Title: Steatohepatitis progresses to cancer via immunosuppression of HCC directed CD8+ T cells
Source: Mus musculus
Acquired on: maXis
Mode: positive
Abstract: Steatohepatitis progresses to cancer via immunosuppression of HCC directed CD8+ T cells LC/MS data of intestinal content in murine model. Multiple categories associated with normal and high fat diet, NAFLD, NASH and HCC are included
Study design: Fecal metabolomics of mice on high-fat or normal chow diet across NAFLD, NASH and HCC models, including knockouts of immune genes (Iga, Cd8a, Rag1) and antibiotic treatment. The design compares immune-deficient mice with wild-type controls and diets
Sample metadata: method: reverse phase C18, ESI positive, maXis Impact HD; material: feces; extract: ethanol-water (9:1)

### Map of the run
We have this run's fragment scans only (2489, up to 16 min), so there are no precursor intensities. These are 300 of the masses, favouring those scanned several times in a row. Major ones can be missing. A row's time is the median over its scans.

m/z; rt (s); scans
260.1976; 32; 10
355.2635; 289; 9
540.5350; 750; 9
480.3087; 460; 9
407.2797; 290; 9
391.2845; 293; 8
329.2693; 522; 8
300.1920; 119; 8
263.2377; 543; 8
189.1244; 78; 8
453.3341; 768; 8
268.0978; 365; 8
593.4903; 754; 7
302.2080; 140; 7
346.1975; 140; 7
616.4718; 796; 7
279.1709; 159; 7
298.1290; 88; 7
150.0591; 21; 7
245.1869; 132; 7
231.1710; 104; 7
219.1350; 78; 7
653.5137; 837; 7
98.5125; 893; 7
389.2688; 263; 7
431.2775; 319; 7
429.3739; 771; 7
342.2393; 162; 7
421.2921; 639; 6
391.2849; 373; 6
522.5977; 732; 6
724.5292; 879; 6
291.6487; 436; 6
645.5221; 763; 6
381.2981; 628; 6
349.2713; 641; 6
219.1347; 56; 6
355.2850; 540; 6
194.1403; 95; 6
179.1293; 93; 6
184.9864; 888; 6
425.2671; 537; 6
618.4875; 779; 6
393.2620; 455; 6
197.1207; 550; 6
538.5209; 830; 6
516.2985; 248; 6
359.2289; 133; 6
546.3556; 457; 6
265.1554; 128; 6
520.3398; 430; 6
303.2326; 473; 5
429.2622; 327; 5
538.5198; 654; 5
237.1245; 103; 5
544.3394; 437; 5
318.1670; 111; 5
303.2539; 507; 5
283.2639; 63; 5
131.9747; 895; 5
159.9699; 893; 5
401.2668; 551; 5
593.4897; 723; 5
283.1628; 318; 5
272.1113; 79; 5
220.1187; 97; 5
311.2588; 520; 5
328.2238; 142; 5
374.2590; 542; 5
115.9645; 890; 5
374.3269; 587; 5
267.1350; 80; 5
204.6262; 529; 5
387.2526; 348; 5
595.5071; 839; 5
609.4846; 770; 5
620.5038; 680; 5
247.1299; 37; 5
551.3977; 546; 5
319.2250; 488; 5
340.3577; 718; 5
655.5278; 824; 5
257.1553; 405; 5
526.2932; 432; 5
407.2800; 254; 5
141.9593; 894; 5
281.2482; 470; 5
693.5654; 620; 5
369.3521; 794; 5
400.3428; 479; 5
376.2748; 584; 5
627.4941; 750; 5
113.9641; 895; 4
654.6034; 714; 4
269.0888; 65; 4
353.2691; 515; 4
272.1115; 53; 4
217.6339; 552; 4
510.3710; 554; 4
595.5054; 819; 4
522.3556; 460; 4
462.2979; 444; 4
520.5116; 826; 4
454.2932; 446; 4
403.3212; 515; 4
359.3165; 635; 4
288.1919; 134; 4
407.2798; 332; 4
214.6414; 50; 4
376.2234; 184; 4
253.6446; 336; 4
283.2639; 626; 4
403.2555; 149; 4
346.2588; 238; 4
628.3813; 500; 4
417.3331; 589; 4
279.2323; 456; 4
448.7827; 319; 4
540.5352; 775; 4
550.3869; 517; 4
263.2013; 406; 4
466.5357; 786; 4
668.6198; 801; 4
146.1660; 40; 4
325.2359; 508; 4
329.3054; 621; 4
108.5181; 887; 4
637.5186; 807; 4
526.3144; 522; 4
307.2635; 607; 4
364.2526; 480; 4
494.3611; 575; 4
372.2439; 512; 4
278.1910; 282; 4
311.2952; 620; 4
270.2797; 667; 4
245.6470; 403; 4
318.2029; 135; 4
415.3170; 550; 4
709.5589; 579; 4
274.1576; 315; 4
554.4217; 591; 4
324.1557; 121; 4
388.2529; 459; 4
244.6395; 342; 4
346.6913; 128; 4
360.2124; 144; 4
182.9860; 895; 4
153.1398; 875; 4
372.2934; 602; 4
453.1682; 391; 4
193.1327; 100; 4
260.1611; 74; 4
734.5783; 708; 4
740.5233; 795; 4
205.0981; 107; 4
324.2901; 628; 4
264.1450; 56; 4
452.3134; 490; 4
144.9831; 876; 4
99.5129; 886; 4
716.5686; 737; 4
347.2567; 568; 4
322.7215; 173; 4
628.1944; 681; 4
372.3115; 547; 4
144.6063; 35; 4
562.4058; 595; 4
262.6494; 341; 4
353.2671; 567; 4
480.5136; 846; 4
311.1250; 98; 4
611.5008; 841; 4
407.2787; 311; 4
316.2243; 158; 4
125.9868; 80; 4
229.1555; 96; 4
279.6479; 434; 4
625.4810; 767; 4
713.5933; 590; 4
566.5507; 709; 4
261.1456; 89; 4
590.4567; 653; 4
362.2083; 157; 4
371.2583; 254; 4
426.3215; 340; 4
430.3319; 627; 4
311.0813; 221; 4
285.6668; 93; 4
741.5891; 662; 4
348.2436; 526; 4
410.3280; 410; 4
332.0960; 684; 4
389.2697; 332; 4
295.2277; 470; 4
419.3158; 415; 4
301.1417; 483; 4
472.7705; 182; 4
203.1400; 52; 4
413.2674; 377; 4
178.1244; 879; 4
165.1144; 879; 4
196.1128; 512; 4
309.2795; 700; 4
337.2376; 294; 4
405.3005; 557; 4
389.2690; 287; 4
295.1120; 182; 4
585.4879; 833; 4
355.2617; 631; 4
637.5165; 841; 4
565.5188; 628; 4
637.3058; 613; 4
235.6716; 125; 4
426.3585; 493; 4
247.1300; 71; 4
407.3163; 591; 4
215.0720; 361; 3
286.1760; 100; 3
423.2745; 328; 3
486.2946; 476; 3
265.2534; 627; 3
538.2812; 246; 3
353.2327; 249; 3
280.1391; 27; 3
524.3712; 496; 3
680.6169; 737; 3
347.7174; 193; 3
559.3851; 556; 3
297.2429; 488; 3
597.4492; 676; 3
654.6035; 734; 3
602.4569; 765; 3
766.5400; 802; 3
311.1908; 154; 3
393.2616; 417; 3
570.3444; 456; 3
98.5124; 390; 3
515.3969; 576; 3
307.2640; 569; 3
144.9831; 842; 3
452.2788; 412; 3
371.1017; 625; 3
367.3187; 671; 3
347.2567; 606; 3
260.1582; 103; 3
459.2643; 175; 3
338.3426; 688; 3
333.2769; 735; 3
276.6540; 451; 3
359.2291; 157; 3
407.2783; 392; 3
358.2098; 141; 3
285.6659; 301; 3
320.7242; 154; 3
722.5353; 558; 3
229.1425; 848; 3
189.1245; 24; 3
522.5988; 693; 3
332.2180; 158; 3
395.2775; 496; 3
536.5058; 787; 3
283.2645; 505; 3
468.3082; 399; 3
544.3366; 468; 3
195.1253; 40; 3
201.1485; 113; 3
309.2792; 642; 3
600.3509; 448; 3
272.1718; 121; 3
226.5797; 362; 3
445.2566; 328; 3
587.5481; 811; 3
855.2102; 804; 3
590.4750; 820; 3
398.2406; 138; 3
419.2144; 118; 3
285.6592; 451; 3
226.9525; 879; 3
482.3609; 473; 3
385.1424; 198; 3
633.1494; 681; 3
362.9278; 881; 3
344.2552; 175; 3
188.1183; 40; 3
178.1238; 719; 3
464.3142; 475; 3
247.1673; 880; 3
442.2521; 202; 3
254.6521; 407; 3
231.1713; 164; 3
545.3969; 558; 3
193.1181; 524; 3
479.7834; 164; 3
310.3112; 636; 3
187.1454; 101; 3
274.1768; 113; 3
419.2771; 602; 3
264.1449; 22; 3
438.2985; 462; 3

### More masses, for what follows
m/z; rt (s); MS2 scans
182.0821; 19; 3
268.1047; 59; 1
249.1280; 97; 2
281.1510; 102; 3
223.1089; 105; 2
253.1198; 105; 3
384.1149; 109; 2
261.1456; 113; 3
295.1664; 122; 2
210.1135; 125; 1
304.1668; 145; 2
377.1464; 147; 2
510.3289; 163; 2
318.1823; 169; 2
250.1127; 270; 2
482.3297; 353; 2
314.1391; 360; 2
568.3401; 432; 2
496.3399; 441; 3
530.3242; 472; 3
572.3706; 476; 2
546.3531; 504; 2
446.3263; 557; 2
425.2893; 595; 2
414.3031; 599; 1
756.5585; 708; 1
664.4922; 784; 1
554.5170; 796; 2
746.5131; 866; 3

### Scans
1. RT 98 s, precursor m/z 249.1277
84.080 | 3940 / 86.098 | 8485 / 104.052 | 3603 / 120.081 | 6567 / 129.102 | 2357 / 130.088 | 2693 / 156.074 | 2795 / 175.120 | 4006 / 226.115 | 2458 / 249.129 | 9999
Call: [M+H]+ of C10H20N2O3S; a weak lead is met-val, CSCCC(N)C(=O)NC(C(=O)O)C(C)C or something close to it. This scan alone may not settle the call.
Assigned peaks: 84.080 C5H10N+ (C5H11NO3S lost); 86.098 C5H12N+ (C5H9NO3S lost); 104.052 C4H10NS+ (C6H11NO3 lost); 120.081 C8H10N+; 129.102 C6H13N2O+ (C4H8O2S lost); 130.088 C6H12NO2+ (C4H9NOS lost); 249.129 C10H21N2O3S+ precursor
Possible structures for C10H20N2O3S [M+H]+ (probability): 40% met-val, CSCCC(N)C(=O)NC(C(=O)O)C(C)C; 60% not listed

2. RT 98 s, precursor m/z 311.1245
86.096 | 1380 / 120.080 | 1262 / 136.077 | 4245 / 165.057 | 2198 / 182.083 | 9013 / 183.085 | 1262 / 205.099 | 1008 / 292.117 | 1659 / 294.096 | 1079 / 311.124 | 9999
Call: [M+H]+ of C14H18N2O6; probably Glutamyltyrosine, NC(CCC(=O)NC(Cc1ccc(O)cc1)C(=O)O)C(=O)O or a near isomer.
Assigned peaks: 86.096 C5H12N+; 120.080 C8H10N+ (C6H9NO6 lost); 136.077 C8H10NO+ (C6H9NO5 lost); 182.083 C9H12NO3+ (C5H7NO3 lost); 205.099 C11H13N2O2+ (C3H6O4 lost); 294.096 C14H16NO6+ (NH3 lost); 311.124 C14H19N2O6+ precursor
Possible structures for C14H18N2O6 [M+H]+ (probability): 48% Glutamyltyrosine, NC(CCC(=O)NC(Cc1ccc(O)cc1)C(=O)O)C(=O)O; 12% alpha-Glutamyl-Tyrosine, NC(CCC(=O)O)C(=O)NC(Cc1ccc(O)cc1)C(=O)O; 40% not listed

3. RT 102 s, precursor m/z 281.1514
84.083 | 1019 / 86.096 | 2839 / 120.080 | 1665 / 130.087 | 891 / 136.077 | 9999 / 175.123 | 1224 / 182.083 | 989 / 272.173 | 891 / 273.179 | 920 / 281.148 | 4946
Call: [M+H]+ of C14H20N2O4; probably Tyrosyl-Valine, CC(C)C(NC(=O)C(N)Cc1ccc(O)cc1)C(=O)O or a near isomer.
Assigned peaks: 86.096 C5H12N+ (C9H9NO4 lost); 120.080 C8H10N+ (C6H11NO4 lost); 130.087 C6H12NO2+ (C8H9NO2 lost); 136.077 C8H10NO+ (C6H11NO3 lost); 175.123 C11H15N2+ (C3H6O4 lost); 182.083 C9H12NO3+ (C5H9NO lost); 281.148 C14H21N2O4+ precursor

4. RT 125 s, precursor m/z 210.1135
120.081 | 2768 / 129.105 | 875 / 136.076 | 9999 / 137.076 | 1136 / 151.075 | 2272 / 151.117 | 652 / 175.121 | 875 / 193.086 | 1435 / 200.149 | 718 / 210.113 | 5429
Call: [M+H]+ of C11H15NO3, probably Tyrosine ethyl ester, CCOC(=O)C(N)Cc1ccc(O)cc1. This scan alone may not settle the call.
Assigned peaks: 120.081 C8H10N+ phenylalanine immonium; 136.076 C8H10NO+ tyrosine immonium; 151.075 C9H11O2+ (C2H5NO lost); 193.086 C11H13O3+ (NH3 lost); 210.113 C11H16NO3+ precursor
Possible structures for C11H15NO3 [M+H]+ (probability): 75% Tyrosine ethyl ester, CCOC(=O)C(N)Cc1ccc(O)cc1; 25% not listed

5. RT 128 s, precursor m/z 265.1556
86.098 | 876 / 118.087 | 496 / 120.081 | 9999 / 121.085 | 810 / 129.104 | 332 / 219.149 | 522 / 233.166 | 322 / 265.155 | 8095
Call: [M+H]+ of C14H20N2O3. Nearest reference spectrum Phenylalanylvaline, CC(C)C(NC(=O)C(N)Cc1ccccc1)C(=O)O; the fit is partial, so an isomer is as likely.
Assigned peaks: 86.098 C5H12N+ (C9H9NO3 lost); 118.087 C5H12NO2+ (C9H9NO lost); 120.081 C8H10N+ (C6H11NO3 lost); 219.149 C13H19N2O+ (CH2O2 lost); 265.155 C14H21N2O3+ precursor

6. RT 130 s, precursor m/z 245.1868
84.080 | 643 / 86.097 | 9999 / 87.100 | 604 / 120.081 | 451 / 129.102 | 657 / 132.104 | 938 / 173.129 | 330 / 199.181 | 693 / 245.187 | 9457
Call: [M+H]+, C12H24N2O3, CC(C)CC(NC(=O)C(N)CC(C)C)C(=O)O, Leucylleucine [level 2] The spectrum does not separate it from H-Leu-Ile-OH (CCC(C)C(NC(=O)C(N)CC(C)C)C(=O)O).
Assigned peaks: 86.097 C5H12N+ (C7H13NO3 lost); 120.081 C8H10N+; 199.181 C11H23N2O+ (CH2O2 lost); 245.187 C12H25N2O3+ precursor

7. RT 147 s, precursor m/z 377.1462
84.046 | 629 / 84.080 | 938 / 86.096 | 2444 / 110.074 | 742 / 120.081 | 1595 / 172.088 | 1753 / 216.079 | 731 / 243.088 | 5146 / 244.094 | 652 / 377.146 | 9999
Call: [M+H]+ of C17H20N4O6, probably Riboflavin, Cc1cc2nc3c(=O)[nH]c(=O)nc-3n(CC(O)C(O)C(O)CO)c2cc1C.
Assigned peaks: 84.046 C4H6NO+; 84.080 C5H10N+; 86.096 C5H12N+; 120.081 C8H10N+; 172.088 C10H10N3+; 377.146 C17H21N4O6+ precursor
Possible structures for C17H20N4O6 [M+H]+ (probability): 75% Riboflavin, Cc1cc2nc3c(=O)[nH]c(=O)nc-3n(CC(O)C(O)C(O)CO)c2cc1C; 6% Cc1cc2nc(-c3nnco3)c(=O)n(CC(O)C(O)C(O)CO)c2cc1C; 4% Cc1cc2nc3[nH]c(=O)n(CC(O)C(O)C(O)CO)c(=O)c3nc2cc1C; 3% Cc1cccc2c1nc1c(=O)n(C)c(=O)nc-1n2CC(O)C(O)C(O)CO; 3% Cc1cc2nc3c(=O)[nH]c(=O)[nH]c3nc2cc1CCC(O)C(O)C(O)CO; 9% not listed

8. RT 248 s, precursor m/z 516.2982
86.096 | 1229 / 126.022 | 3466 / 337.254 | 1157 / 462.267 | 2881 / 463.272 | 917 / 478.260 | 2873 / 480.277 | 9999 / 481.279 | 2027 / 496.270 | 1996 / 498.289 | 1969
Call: Formula C26H45NO7S, ion [M+H]+. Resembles taurohyocholic acid (CC(CCC(=O)NCCS(=O)(=O)O)C1CCC2C3C(O)C(O)C4CC(O)CCC4(C)C3CCC12C) but not peak for peak; possibly an isomer.
Assigned peaks: 126.022 C2H8NO3S+; 337.254 C24H33O+; 462.267 C26H40NO4S+ (3 H2O lost); 480.277 C26H42NO5S+ (2 H2O lost); 498.289 C26H44NO6S+ (H2O lost)

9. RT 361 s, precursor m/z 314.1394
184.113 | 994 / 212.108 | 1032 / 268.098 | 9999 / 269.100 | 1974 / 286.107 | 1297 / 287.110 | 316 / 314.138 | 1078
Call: [M+H]+ of C18H19NO4, probably Coumarin 314, CCOC(=O)c1cc2cc3c4c(c2oc1=O)CCCN4CCC3. Class: Coumarins and derivatives.
Assigned peaks: 184.113 C13H14N+ (C5H6O4 lost); 212.108 C14H14NO+ (C4H6O3 lost); 268.098 C16H14NO3+ (C2H6O lost); 286.107 C16H16NO4+ (C2H4 lost); 314.138 C18H20NO4+ precursor
Possible structures for C18H19NO4 [M+H]+ (probability): 89% Coumarin 314, CCOC(=O)c1cc2cc3c4c(c2oc1=O)CCCN4CCC3; 11% not listed

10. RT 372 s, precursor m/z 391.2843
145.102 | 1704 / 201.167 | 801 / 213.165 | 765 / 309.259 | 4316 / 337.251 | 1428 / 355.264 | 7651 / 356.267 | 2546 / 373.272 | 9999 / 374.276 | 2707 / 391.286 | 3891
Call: C24H38O4, [M+H]+: 12-Ketolithocholic acid or an isomer (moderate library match). CC(CCC(=O)O)C1CCC2C3CCC4CC(O)CCC4(C)C3CC(=O)C12C.
Assigned peaks: 145.102 C11H13+; 213.165 C16H21+ (C8H18O4 lost); 309.259 C23H33+; 337.251 C24H33O+ (3 H2O lost); 355.264 C24H35O2+ (2 H2O lost); 373.272 C24H37O3+ (H2O lost); 391.286 C24H39O4+ precursor

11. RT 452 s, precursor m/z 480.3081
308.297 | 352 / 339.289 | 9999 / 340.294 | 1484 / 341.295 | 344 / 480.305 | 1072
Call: lysophosphatidylethanolamine; LPE 18:1; C23H46NO7P; [M+H]+.
Assigned peaks: 339.289 C21H39O3+ (C2H8NO4P lost); 480.305 C23H47NO7P+ precursor

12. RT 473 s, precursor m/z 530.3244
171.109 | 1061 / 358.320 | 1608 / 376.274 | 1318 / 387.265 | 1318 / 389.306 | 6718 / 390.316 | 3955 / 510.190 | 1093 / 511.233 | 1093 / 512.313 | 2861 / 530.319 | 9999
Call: Lipid: LPE 22:4 (C27H48NO7P, [M+H]+). The chain is known only by its carbons and double bonds.
Assigned peaks: 387.265 C21H40O4P+ (C6H9NO3 lost); 389.306 C25H41O3+ (C2H8NO4P lost); 390.316 C21H45NO3P+ (C6H4O4 lost); 512.313 C27H47NO6P+ (H2O lost)

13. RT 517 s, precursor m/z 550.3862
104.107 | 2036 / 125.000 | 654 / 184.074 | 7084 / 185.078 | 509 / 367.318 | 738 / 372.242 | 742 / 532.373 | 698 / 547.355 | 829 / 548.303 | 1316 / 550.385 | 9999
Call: [M+H]+ of LPC 20:1, C28H56NO7P (rule-based lipid annotation).
Assigned peaks: 104.107 C5H14NO+; 125.000 C2H6O4P+; 184.074 C5H15NO4P+; 532.373 C28H55NO6P+ (H2O lost); 550.385 C28H57NO7P+ precursor

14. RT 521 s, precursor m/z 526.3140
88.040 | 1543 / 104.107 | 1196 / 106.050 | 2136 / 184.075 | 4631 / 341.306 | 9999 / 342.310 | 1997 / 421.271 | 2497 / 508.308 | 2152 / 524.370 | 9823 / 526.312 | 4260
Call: Likely the lipid LPS 18:0 (C24H48NO9P, [M+H]+).
Assigned peaks: 88.040 C3H6NO2+; 104.107 C5H14NO+; 106.050 C3H8NO3+; 341.306 C21H41O3+ (C3H8NO6P lost); 421.271 C21H42O6P+ (C3H7NO3 lost); 508.308 C24H47NO8P+ (H2O lost); 526.312 C24H49NO9P+ precursor

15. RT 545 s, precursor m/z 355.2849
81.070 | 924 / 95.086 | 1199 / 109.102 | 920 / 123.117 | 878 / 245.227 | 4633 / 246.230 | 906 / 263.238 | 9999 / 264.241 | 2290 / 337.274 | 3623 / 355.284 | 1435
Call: MG 18:2, C21H38O4, [M+H]+ (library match).
Assigned peaks: 81.070 C6H9+; 95.086 C7H11+; 109.102 C8H13+; 123.117 C9H15+; 245.227 C18H29+; 263.238 C18H31O+ (C3H8O3 lost); 337.274 C21H37O3+ (H2O lost); 355.284 C21H39O4+ precursor

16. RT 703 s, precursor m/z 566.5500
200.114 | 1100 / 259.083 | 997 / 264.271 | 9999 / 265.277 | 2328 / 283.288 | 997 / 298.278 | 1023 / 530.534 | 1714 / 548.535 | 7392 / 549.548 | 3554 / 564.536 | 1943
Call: Lipid: Cer 18:1;O2/18:0 (C36H71NO3, [M+H]+). Double-bond positions are not determined.
Assigned peaks: 264.271 C18H34N+; 530.534 C36H68NO+ (2 H2O lost)

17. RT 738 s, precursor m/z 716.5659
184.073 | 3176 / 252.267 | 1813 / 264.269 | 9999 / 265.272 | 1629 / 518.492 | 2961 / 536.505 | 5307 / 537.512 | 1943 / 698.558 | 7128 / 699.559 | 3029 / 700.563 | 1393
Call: [M+H]+ of C40H77NO9. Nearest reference: HexCer 34:1;O3; the fit is partial.
Assigned peaks: 264.269 C18H34N+; 518.492 C34H64NO2+ (C6H14O7 lost); 536.505 C34H66NO3+ (C6H12O6 lost); 698.558 C40H76NO8+ (H2O lost)

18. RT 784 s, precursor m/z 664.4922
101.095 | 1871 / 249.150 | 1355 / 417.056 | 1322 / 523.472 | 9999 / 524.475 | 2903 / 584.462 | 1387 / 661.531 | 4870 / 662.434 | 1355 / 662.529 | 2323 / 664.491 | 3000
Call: Fragments are those of a phosphatidylethanolamine. Mass fits PE 30:0, C35H70NO8P, as [M+H]+.
Assigned peaks: 249.150 C15H21O3+; 523.472 C33H63O4+ (C2H8NO4P lost); 584.462 C30H67NO7P+ (C5H4O lost); 664.491 C35H71NO8P+ precursor

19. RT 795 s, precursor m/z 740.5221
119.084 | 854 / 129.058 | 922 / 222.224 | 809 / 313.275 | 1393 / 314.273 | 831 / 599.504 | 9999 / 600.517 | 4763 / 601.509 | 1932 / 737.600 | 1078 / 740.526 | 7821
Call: [M+H]+ of PE 36:4, C41H74NO8P (rule-based lipid annotation).
Assigned peaks: 222.224 C15H28N+; 313.275 C19H37O3+; 599.504 C39H67O4+ (C2H8NO4P lost); 740.526 C41H75NO8P+ precursor

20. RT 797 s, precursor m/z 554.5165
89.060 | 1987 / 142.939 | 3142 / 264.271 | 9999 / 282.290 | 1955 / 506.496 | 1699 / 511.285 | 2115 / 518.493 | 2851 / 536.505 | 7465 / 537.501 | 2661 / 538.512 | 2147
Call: Likely the lipid Cer 34:1;O3 (C34H67NO4, [M+H]+).
Assigned peaks: 264.271 C18H34N+; 506.496 C33H64NO2+ (CH4O2 lost); 518.493 C34H64NO2+ (2 H2O lost); 536.505 C34H66NO3+ (H2O lost)

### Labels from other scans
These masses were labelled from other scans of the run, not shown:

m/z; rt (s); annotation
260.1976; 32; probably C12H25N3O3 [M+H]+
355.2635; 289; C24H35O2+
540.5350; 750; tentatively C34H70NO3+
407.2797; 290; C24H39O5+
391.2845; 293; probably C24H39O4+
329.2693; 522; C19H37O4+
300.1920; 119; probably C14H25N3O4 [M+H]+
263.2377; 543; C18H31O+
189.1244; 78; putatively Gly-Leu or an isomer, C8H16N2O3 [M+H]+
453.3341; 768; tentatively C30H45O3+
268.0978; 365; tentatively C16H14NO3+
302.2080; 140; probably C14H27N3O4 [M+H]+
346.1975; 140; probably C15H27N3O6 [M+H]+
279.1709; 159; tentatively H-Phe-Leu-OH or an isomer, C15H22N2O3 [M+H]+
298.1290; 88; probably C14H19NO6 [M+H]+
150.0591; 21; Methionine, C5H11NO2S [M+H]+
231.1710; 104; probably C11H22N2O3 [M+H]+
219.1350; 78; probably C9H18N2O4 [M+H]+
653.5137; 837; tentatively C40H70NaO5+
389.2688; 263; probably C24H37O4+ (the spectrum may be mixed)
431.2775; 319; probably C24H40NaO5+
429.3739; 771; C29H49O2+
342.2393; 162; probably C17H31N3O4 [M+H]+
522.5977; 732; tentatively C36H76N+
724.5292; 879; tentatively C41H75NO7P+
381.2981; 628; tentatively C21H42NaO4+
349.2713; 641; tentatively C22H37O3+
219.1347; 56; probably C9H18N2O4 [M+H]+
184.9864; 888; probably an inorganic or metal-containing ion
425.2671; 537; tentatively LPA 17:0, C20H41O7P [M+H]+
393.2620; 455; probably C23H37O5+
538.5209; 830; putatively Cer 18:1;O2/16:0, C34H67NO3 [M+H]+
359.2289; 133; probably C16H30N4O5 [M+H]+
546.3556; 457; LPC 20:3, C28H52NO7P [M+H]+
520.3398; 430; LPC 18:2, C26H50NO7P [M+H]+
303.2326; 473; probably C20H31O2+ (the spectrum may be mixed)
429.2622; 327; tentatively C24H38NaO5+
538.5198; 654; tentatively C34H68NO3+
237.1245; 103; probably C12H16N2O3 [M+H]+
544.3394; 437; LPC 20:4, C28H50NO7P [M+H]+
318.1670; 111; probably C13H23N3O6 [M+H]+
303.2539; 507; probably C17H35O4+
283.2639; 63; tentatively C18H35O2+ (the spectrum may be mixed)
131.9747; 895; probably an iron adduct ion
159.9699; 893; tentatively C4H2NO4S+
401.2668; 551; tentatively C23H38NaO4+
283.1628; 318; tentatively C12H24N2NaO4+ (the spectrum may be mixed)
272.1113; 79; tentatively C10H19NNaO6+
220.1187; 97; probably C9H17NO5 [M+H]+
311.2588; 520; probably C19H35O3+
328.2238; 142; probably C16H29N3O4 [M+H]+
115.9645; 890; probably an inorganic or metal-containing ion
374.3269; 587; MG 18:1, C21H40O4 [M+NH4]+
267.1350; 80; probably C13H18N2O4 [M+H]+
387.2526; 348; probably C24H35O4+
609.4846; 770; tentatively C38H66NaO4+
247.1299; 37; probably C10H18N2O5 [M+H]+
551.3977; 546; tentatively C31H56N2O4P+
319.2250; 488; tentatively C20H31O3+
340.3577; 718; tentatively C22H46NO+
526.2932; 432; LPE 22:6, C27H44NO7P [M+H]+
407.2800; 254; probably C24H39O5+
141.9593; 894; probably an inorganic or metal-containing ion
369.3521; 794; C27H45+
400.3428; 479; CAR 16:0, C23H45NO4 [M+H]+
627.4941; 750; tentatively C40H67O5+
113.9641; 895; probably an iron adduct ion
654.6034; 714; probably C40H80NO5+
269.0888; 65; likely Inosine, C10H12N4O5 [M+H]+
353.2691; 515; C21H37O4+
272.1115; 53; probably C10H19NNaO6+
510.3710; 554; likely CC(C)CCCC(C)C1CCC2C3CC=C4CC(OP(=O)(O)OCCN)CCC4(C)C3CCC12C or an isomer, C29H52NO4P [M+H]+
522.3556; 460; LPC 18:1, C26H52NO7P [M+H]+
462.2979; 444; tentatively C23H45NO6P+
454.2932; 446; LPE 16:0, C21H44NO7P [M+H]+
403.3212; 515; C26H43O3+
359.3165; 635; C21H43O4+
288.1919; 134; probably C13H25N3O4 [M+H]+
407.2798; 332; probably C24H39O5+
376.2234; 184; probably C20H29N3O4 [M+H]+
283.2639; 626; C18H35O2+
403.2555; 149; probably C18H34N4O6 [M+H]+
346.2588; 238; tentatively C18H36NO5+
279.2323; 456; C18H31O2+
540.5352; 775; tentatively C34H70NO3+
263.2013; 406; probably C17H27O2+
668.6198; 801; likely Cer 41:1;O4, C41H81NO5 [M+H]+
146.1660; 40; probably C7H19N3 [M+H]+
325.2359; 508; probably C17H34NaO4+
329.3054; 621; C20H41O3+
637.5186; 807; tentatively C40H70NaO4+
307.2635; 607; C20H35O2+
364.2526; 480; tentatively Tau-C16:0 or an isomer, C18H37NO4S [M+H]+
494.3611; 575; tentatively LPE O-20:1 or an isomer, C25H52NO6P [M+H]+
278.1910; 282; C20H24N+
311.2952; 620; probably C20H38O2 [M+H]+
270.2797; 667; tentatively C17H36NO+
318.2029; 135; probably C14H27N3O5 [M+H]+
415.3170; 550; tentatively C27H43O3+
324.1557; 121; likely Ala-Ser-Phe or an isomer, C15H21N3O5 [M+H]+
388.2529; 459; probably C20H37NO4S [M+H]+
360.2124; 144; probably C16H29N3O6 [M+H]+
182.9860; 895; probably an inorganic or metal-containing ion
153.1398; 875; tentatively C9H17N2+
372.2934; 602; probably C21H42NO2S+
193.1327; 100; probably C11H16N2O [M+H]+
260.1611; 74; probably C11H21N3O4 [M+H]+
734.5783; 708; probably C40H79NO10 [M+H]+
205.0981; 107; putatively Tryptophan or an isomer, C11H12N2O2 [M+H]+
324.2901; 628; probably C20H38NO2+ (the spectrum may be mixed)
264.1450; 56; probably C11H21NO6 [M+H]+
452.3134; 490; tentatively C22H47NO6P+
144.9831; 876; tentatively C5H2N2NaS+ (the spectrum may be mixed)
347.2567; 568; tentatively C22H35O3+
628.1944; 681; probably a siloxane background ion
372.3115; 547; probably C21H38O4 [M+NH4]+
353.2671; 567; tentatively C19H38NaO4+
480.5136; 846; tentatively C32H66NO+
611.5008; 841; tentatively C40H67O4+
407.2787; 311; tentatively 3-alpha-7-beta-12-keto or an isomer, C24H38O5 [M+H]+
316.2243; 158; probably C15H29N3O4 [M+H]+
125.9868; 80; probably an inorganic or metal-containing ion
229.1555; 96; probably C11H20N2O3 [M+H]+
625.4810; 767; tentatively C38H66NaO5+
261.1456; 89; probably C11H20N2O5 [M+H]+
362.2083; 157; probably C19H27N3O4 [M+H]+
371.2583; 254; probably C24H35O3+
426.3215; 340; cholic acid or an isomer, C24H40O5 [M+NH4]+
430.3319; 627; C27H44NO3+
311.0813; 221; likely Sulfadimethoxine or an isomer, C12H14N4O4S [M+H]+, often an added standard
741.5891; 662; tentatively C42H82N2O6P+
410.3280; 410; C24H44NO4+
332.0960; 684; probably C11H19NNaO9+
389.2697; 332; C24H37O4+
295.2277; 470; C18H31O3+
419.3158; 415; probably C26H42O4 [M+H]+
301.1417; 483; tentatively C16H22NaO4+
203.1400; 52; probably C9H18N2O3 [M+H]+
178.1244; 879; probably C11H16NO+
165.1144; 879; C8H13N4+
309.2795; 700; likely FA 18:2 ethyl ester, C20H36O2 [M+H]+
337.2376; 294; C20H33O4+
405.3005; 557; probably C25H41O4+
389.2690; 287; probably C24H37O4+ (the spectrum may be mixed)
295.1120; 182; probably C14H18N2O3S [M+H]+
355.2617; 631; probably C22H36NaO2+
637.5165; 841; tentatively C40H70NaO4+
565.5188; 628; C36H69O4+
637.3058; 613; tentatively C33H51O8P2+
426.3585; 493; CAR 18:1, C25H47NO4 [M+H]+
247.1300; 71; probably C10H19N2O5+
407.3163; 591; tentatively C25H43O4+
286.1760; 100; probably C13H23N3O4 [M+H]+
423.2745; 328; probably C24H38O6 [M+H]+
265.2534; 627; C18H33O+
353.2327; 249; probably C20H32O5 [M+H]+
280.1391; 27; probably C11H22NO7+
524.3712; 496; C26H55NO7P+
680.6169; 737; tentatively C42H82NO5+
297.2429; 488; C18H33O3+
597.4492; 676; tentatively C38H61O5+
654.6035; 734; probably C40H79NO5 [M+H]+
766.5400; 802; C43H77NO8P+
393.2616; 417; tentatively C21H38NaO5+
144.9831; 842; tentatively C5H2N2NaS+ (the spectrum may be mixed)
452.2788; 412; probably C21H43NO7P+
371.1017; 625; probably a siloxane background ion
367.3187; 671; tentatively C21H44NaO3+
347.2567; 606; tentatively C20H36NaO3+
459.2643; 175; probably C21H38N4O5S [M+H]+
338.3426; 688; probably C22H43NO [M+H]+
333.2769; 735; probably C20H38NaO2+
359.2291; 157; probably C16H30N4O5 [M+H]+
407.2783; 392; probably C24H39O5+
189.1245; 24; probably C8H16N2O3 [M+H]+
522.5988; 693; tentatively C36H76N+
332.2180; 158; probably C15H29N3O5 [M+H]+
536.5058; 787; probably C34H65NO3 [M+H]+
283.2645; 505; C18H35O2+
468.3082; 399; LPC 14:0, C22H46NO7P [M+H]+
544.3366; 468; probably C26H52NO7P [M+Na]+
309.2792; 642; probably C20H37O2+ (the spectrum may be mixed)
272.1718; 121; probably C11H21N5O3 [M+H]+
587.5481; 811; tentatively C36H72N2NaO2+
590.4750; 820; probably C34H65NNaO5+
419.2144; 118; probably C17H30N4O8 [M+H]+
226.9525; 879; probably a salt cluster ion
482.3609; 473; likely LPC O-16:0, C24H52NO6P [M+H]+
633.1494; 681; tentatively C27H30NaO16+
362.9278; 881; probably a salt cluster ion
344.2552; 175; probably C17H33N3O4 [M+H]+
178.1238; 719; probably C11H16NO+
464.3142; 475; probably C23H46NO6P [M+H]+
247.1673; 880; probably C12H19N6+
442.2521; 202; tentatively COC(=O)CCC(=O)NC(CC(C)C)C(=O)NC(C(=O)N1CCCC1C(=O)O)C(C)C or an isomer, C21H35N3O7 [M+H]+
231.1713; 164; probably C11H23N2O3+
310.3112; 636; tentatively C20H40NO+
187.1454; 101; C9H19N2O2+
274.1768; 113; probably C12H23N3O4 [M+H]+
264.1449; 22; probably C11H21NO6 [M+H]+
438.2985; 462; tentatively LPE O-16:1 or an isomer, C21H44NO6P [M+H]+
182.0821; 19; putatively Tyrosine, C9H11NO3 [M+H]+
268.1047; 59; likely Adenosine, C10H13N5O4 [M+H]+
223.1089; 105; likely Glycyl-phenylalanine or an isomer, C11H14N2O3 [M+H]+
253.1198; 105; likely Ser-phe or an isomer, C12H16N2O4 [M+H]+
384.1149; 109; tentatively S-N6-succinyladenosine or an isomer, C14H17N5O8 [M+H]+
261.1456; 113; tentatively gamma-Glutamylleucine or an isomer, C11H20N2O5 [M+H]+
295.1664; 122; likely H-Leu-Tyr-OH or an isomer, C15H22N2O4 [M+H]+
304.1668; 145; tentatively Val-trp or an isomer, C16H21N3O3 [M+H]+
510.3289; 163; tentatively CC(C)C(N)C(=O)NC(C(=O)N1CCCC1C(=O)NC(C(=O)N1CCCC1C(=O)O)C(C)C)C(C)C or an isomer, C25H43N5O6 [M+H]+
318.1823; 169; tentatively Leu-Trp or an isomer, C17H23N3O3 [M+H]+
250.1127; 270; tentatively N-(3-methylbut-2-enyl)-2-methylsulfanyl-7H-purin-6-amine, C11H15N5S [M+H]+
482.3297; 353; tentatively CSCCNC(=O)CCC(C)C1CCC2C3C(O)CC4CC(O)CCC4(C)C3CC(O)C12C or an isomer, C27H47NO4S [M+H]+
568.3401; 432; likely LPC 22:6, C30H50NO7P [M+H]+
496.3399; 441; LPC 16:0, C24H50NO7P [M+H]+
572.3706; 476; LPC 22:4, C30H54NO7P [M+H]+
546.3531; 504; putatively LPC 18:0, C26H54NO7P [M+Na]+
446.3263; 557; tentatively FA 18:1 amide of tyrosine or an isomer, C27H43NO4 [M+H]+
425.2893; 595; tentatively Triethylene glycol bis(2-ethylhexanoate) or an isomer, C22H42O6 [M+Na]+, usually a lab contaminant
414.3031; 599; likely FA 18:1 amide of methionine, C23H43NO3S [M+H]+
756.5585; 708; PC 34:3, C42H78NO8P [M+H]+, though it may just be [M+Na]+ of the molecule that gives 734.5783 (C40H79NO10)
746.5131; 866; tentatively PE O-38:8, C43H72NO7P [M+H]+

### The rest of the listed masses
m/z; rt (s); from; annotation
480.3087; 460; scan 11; LPE 18:1, C23H46NO7P [M+H]+
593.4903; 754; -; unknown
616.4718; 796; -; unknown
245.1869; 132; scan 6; putatively Leucylleucine or an isomer, C12H24N2O3 [M+H]+
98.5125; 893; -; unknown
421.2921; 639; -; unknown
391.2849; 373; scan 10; tentatively 12-Ketolithocholic acid or an isomer, C24H38O4 [M+H]+
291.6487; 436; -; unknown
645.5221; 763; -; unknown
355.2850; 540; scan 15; putatively MG 18:2, C21H38O4 [M+H]+
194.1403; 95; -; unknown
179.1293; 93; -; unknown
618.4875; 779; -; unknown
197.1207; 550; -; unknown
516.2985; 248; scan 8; tentatively taurohyocholic acid or an isomer, C26H45NO7S [M+H]+
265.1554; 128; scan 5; tentatively Phenylalanylvaline or an isomer, C14H20N2O3 [M+H]+
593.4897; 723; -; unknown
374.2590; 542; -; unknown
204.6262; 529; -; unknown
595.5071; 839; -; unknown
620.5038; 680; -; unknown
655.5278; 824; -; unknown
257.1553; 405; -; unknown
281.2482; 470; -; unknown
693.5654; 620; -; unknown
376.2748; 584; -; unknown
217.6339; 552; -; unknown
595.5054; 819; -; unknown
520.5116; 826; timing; probably [M+H-H2O]+ of the molecule that gives 538.5209 (putatively Cer 18:1;O2/16:0)
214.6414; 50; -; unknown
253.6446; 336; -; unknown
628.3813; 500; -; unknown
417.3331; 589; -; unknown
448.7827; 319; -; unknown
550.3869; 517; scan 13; LPC 20:1, C28H56NO7P [M+H]+
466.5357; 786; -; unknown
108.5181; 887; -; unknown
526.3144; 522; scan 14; likely LPS 18:0, C24H48NO9P [M+H]+
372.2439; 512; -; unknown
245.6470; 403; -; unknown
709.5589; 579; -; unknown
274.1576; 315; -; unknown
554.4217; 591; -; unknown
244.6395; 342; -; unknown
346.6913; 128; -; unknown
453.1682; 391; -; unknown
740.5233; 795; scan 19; PE 36:4, C41H74NO8P [M+H]+
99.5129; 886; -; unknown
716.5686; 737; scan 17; tentatively HexCer 34:1;O3 or an isomer, C40H77NO9 [M+H]+
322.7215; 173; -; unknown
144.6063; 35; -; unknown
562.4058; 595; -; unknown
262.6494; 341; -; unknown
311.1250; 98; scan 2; likely Glutamyltyrosine or an isomer, C14H18N2O6 [M+H]+
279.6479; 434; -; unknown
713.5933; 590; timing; probably [2M+H]+ of the molecule that gives 374.3269 (MG 18:1)
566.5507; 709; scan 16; Cer 18:1;O2/18:0, C36H71NO3 [M+H]+
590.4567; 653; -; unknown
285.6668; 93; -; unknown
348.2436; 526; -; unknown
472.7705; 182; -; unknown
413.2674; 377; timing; probably [M+Na]+ of the molecule that gives 391.2849 (tentatively 12-Ketolithocholic acid or an isomer)
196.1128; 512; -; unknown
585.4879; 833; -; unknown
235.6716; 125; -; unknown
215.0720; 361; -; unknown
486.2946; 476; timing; probably [M+Na]+ of the molecule that gives 464.3142 (C23H46NO6P)
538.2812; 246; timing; probably [M+Na]+ of the molecule that gives 516.2985 (tentatively taurohyocholic acid or an isomer)
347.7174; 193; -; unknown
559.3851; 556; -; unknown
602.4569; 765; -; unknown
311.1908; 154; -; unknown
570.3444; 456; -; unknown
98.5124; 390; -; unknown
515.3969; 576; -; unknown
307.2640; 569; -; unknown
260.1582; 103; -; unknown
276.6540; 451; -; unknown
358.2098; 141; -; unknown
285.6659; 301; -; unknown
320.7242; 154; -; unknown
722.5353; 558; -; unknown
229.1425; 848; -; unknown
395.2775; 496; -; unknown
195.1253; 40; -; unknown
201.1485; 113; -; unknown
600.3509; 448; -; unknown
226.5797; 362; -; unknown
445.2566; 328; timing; probably [M+Na]+ of the molecule that gives 423.2745 (C24H38O6)
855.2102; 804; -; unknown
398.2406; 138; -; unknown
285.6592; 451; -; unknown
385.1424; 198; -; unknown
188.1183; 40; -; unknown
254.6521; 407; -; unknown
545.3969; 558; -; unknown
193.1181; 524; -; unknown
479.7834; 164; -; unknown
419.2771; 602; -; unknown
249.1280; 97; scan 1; tentatively met-val or an isomer, C10H20N2O3S [M+H]+
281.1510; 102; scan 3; likely Tyrosyl-Valine or an isomer, C14H20N2O4 [M+H]+
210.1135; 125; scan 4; likely Tyrosine ethyl ester, C11H15NO3 [M+H]+
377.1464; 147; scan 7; likely Riboflavin, C17H20N4O6 [M+H]+
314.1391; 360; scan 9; likely Coumarin 314, C18H19NO4 [M+H]+, usually a lab contaminant
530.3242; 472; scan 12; LPE 22:4, C27H48NO7P [M+H]+
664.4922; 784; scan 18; PE 30:0, C35H70NO8P [M+H]+
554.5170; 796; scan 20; likely Cer 34:1;O3, C34H67NO4 [M+H]+

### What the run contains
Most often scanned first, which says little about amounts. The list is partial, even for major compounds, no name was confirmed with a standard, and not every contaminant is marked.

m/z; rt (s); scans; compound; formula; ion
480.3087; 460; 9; LPE 18:1; C23H46NO7P; [M+H]+
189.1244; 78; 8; putatively Gly-Leu or an isomer; C8H16N2O3; [M+H]+
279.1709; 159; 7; tentatively H-Phe-Leu-OH or an isomer; C15H22N2O3; [M+H]+
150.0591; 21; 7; Methionine; C5H11NO2S; [M+H]+
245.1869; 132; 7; putatively Leucylleucine or an isomer; C12H24N2O3; [M+H]+
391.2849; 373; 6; tentatively 12-Ketolithocholic acid or an isomer; C24H38O4; [M+H]+
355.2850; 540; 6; putatively MG 18:2; C21H38O4; [M+H]+
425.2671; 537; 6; tentatively LPA 17:0; C20H41O7P; [M+H]+
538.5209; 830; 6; putatively Cer 18:1;O2/16:0; C34H67NO3; [M+H]+
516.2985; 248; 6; tentatively taurohyocholic acid or an isomer; C26H45NO7S; [M+H]+
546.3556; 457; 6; LPC 20:3; C28H52NO7P; [M+H]+
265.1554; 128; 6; tentatively Phenylalanylvaline or an isomer; C14H20N2O3; [M+H]+
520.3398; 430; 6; LPC 18:2; C26H50NO7P; [M+H]+
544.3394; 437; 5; LPC 20:4; C28H50NO7P; [M+H]+
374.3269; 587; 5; MG 18:1; C21H40O4; [M+NH4]+
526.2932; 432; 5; LPE 22:6; C27H44NO7P; [M+H]+
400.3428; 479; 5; CAR 16:0; C23H45NO4; [M+H]+
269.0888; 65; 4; likely Inosine; C10H12N4O5; [M+H]+
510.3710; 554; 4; likely CC(C)CCCC(C)C1CCC2C3CC=C4CC(OP(=O)(O)OCCN)CCC4(C)C3CCC12C or an isomer; C29H52NO4P; [M+H]+
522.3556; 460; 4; LPC 18:1; C26H52NO7P; [M+H]+
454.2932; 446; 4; LPE 16:0; C21H44NO7P; [M+H]+
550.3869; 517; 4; LPC 20:1; C28H56NO7P; [M+H]+
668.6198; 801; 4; likely Cer 41:1;O4; C41H81NO5; [M+H]+
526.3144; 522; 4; likely LPS 18:0; C24H48NO9P; [M+H]+
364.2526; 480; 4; tentatively Tau-C16:0 or an isomer; C18H37NO4S; [M+H]+
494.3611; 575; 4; tentatively LPE O-20:1 or an isomer; C25H52NO6P; [M+H]+
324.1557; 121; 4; likely Ala-Ser-Phe or an isomer; C15H21N3O5; [M+H]+
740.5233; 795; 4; PE 36:4; C41H74NO8P; [M+H]+
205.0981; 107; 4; putatively Tryptophan or an isomer; C11H12N2O2; [M+H]+
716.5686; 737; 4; tentatively HexCer 34:1;O3 or an isomer; C40H77NO9; [M+H]+
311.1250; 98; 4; likely Glutamyltyrosine or an isomer; C14H18N2O6; [M+H]+
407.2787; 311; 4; tentatively 3-alpha-7-beta-12-keto or an isomer; C24H38O5; [M+H]+
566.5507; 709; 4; Cer 18:1;O2/18:0; C36H71NO3; [M+H]+
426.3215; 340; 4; cholic acid or an isomer; C24H40O5; [M+NH4]+
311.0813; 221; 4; likely Sulfadimethoxine or an isomer, often an added standard; C12H14N4O4S; [M+H]+
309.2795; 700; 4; likely FA 18:2 ethyl ester; C20H36O2; [M+H]+
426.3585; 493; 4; CAR 18:1; C25H47NO4; [M+H]+
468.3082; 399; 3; LPC 14:0; C22H46NO7P; [M+H]+
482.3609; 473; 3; likely LPC O-16:0; C24H52NO6P; [M+H]+
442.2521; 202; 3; tentatively COC(=O)CCC(=O)NC(CC(C)C)C(=O)NC(C(=O)N1CCCC1C(=O)O)C(C)C or an isomer; C21H35N3O7; [M+H]+
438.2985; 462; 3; tentatively LPE O-16:1 or an isomer; C21H44NO6P; [M+H]+
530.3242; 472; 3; LPE 22:4; C27H48NO7P; [M+H]+
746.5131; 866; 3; tentatively PE O-38:8; C43H72NO7P; [M+H]+
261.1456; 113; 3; tentatively gamma-Glutamylleucine or an isomer; C11H20N2O5; [M+H]+
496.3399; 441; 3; LPC 16:0; C24H50NO7P; [M+H]+
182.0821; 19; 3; putatively Tyrosine; C9H11NO3; [M+H]+
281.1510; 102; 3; likely Tyrosyl-Valine or an isomer; C14H20N2O4; [M+H]+
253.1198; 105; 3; likely Ser-phe or an isomer; C12H16N2O4; [M+H]+
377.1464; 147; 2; likely Riboflavin; C17H20N4O6; [M+H]+
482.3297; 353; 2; tentatively CSCCNC(=O)CCC(C)C1CCC2C3C(O)CC4CC(O)CCC4(C)C3CC(O)C12C or an isomer; C27H47NO4S; [M+H]+
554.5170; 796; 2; likely Cer 34:1;O3; C34H67NO4; [M+H]+
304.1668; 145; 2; tentatively Val-trp or an isomer; C16H21N3O3; [M+H]+
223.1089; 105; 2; likely Glycyl-phenylalanine or an isomer; C11H14N2O3; [M+H]+
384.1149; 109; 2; tentatively S-N6-succinyladenosine or an isomer; C14H17N5O8; [M+H]+
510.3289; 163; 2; tentatively CC(C)C(N)C(=O)NC(C(=O)N1CCCC1C(=O)NC(C(=O)N1CCCC1C(=O)O)C(C)C)C(C)C or an isomer; C25H43N5O6; [M+H]+
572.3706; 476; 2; LPC 22:4; C30H54NO7P; [M+H]+
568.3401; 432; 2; likely LPC 22:6; C30H50NO7P; [M+H]+
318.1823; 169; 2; tentatively Leu-Trp or an isomer; C17H23N3O3; [M+H]+
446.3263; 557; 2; tentatively FA 18:1 amide of tyrosine or an isomer; C27H43NO4; [M+H]+
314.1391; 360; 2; likely Coumarin 314, usually a lab contaminant; C18H19NO4; [M+H]+
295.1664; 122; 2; likely H-Leu-Tyr-OH or an isomer; C15H22N2O4; [M+H]+
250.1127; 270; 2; tentatively N-(3-methylbut-2-enyl)-2-methylsulfanyl-7H-purin-6-amine; C11H15N5S; [M+H]+
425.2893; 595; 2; tentatively Triethylene glycol bis(2-ethylhexanoate) or an isomer, usually a lab contaminant; C22H42O6; [M+Na]+
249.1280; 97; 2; tentatively met-val or an isomer; C10H20N2O3S; [M+H]+
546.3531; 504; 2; putatively LPC 18:0; C26H54NO7P; [M+Na]+
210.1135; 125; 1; likely Tyrosine ethyl ester; C11H15NO3; [M+H]+
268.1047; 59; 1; likely Adenosine; C10H13N5O4; [M+H]+
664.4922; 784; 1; PE 30:0; C35H70NO8P; [M+H]+
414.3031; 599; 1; likely FA 18:1 amide of methionine; C23H43NO3S; [M+H]+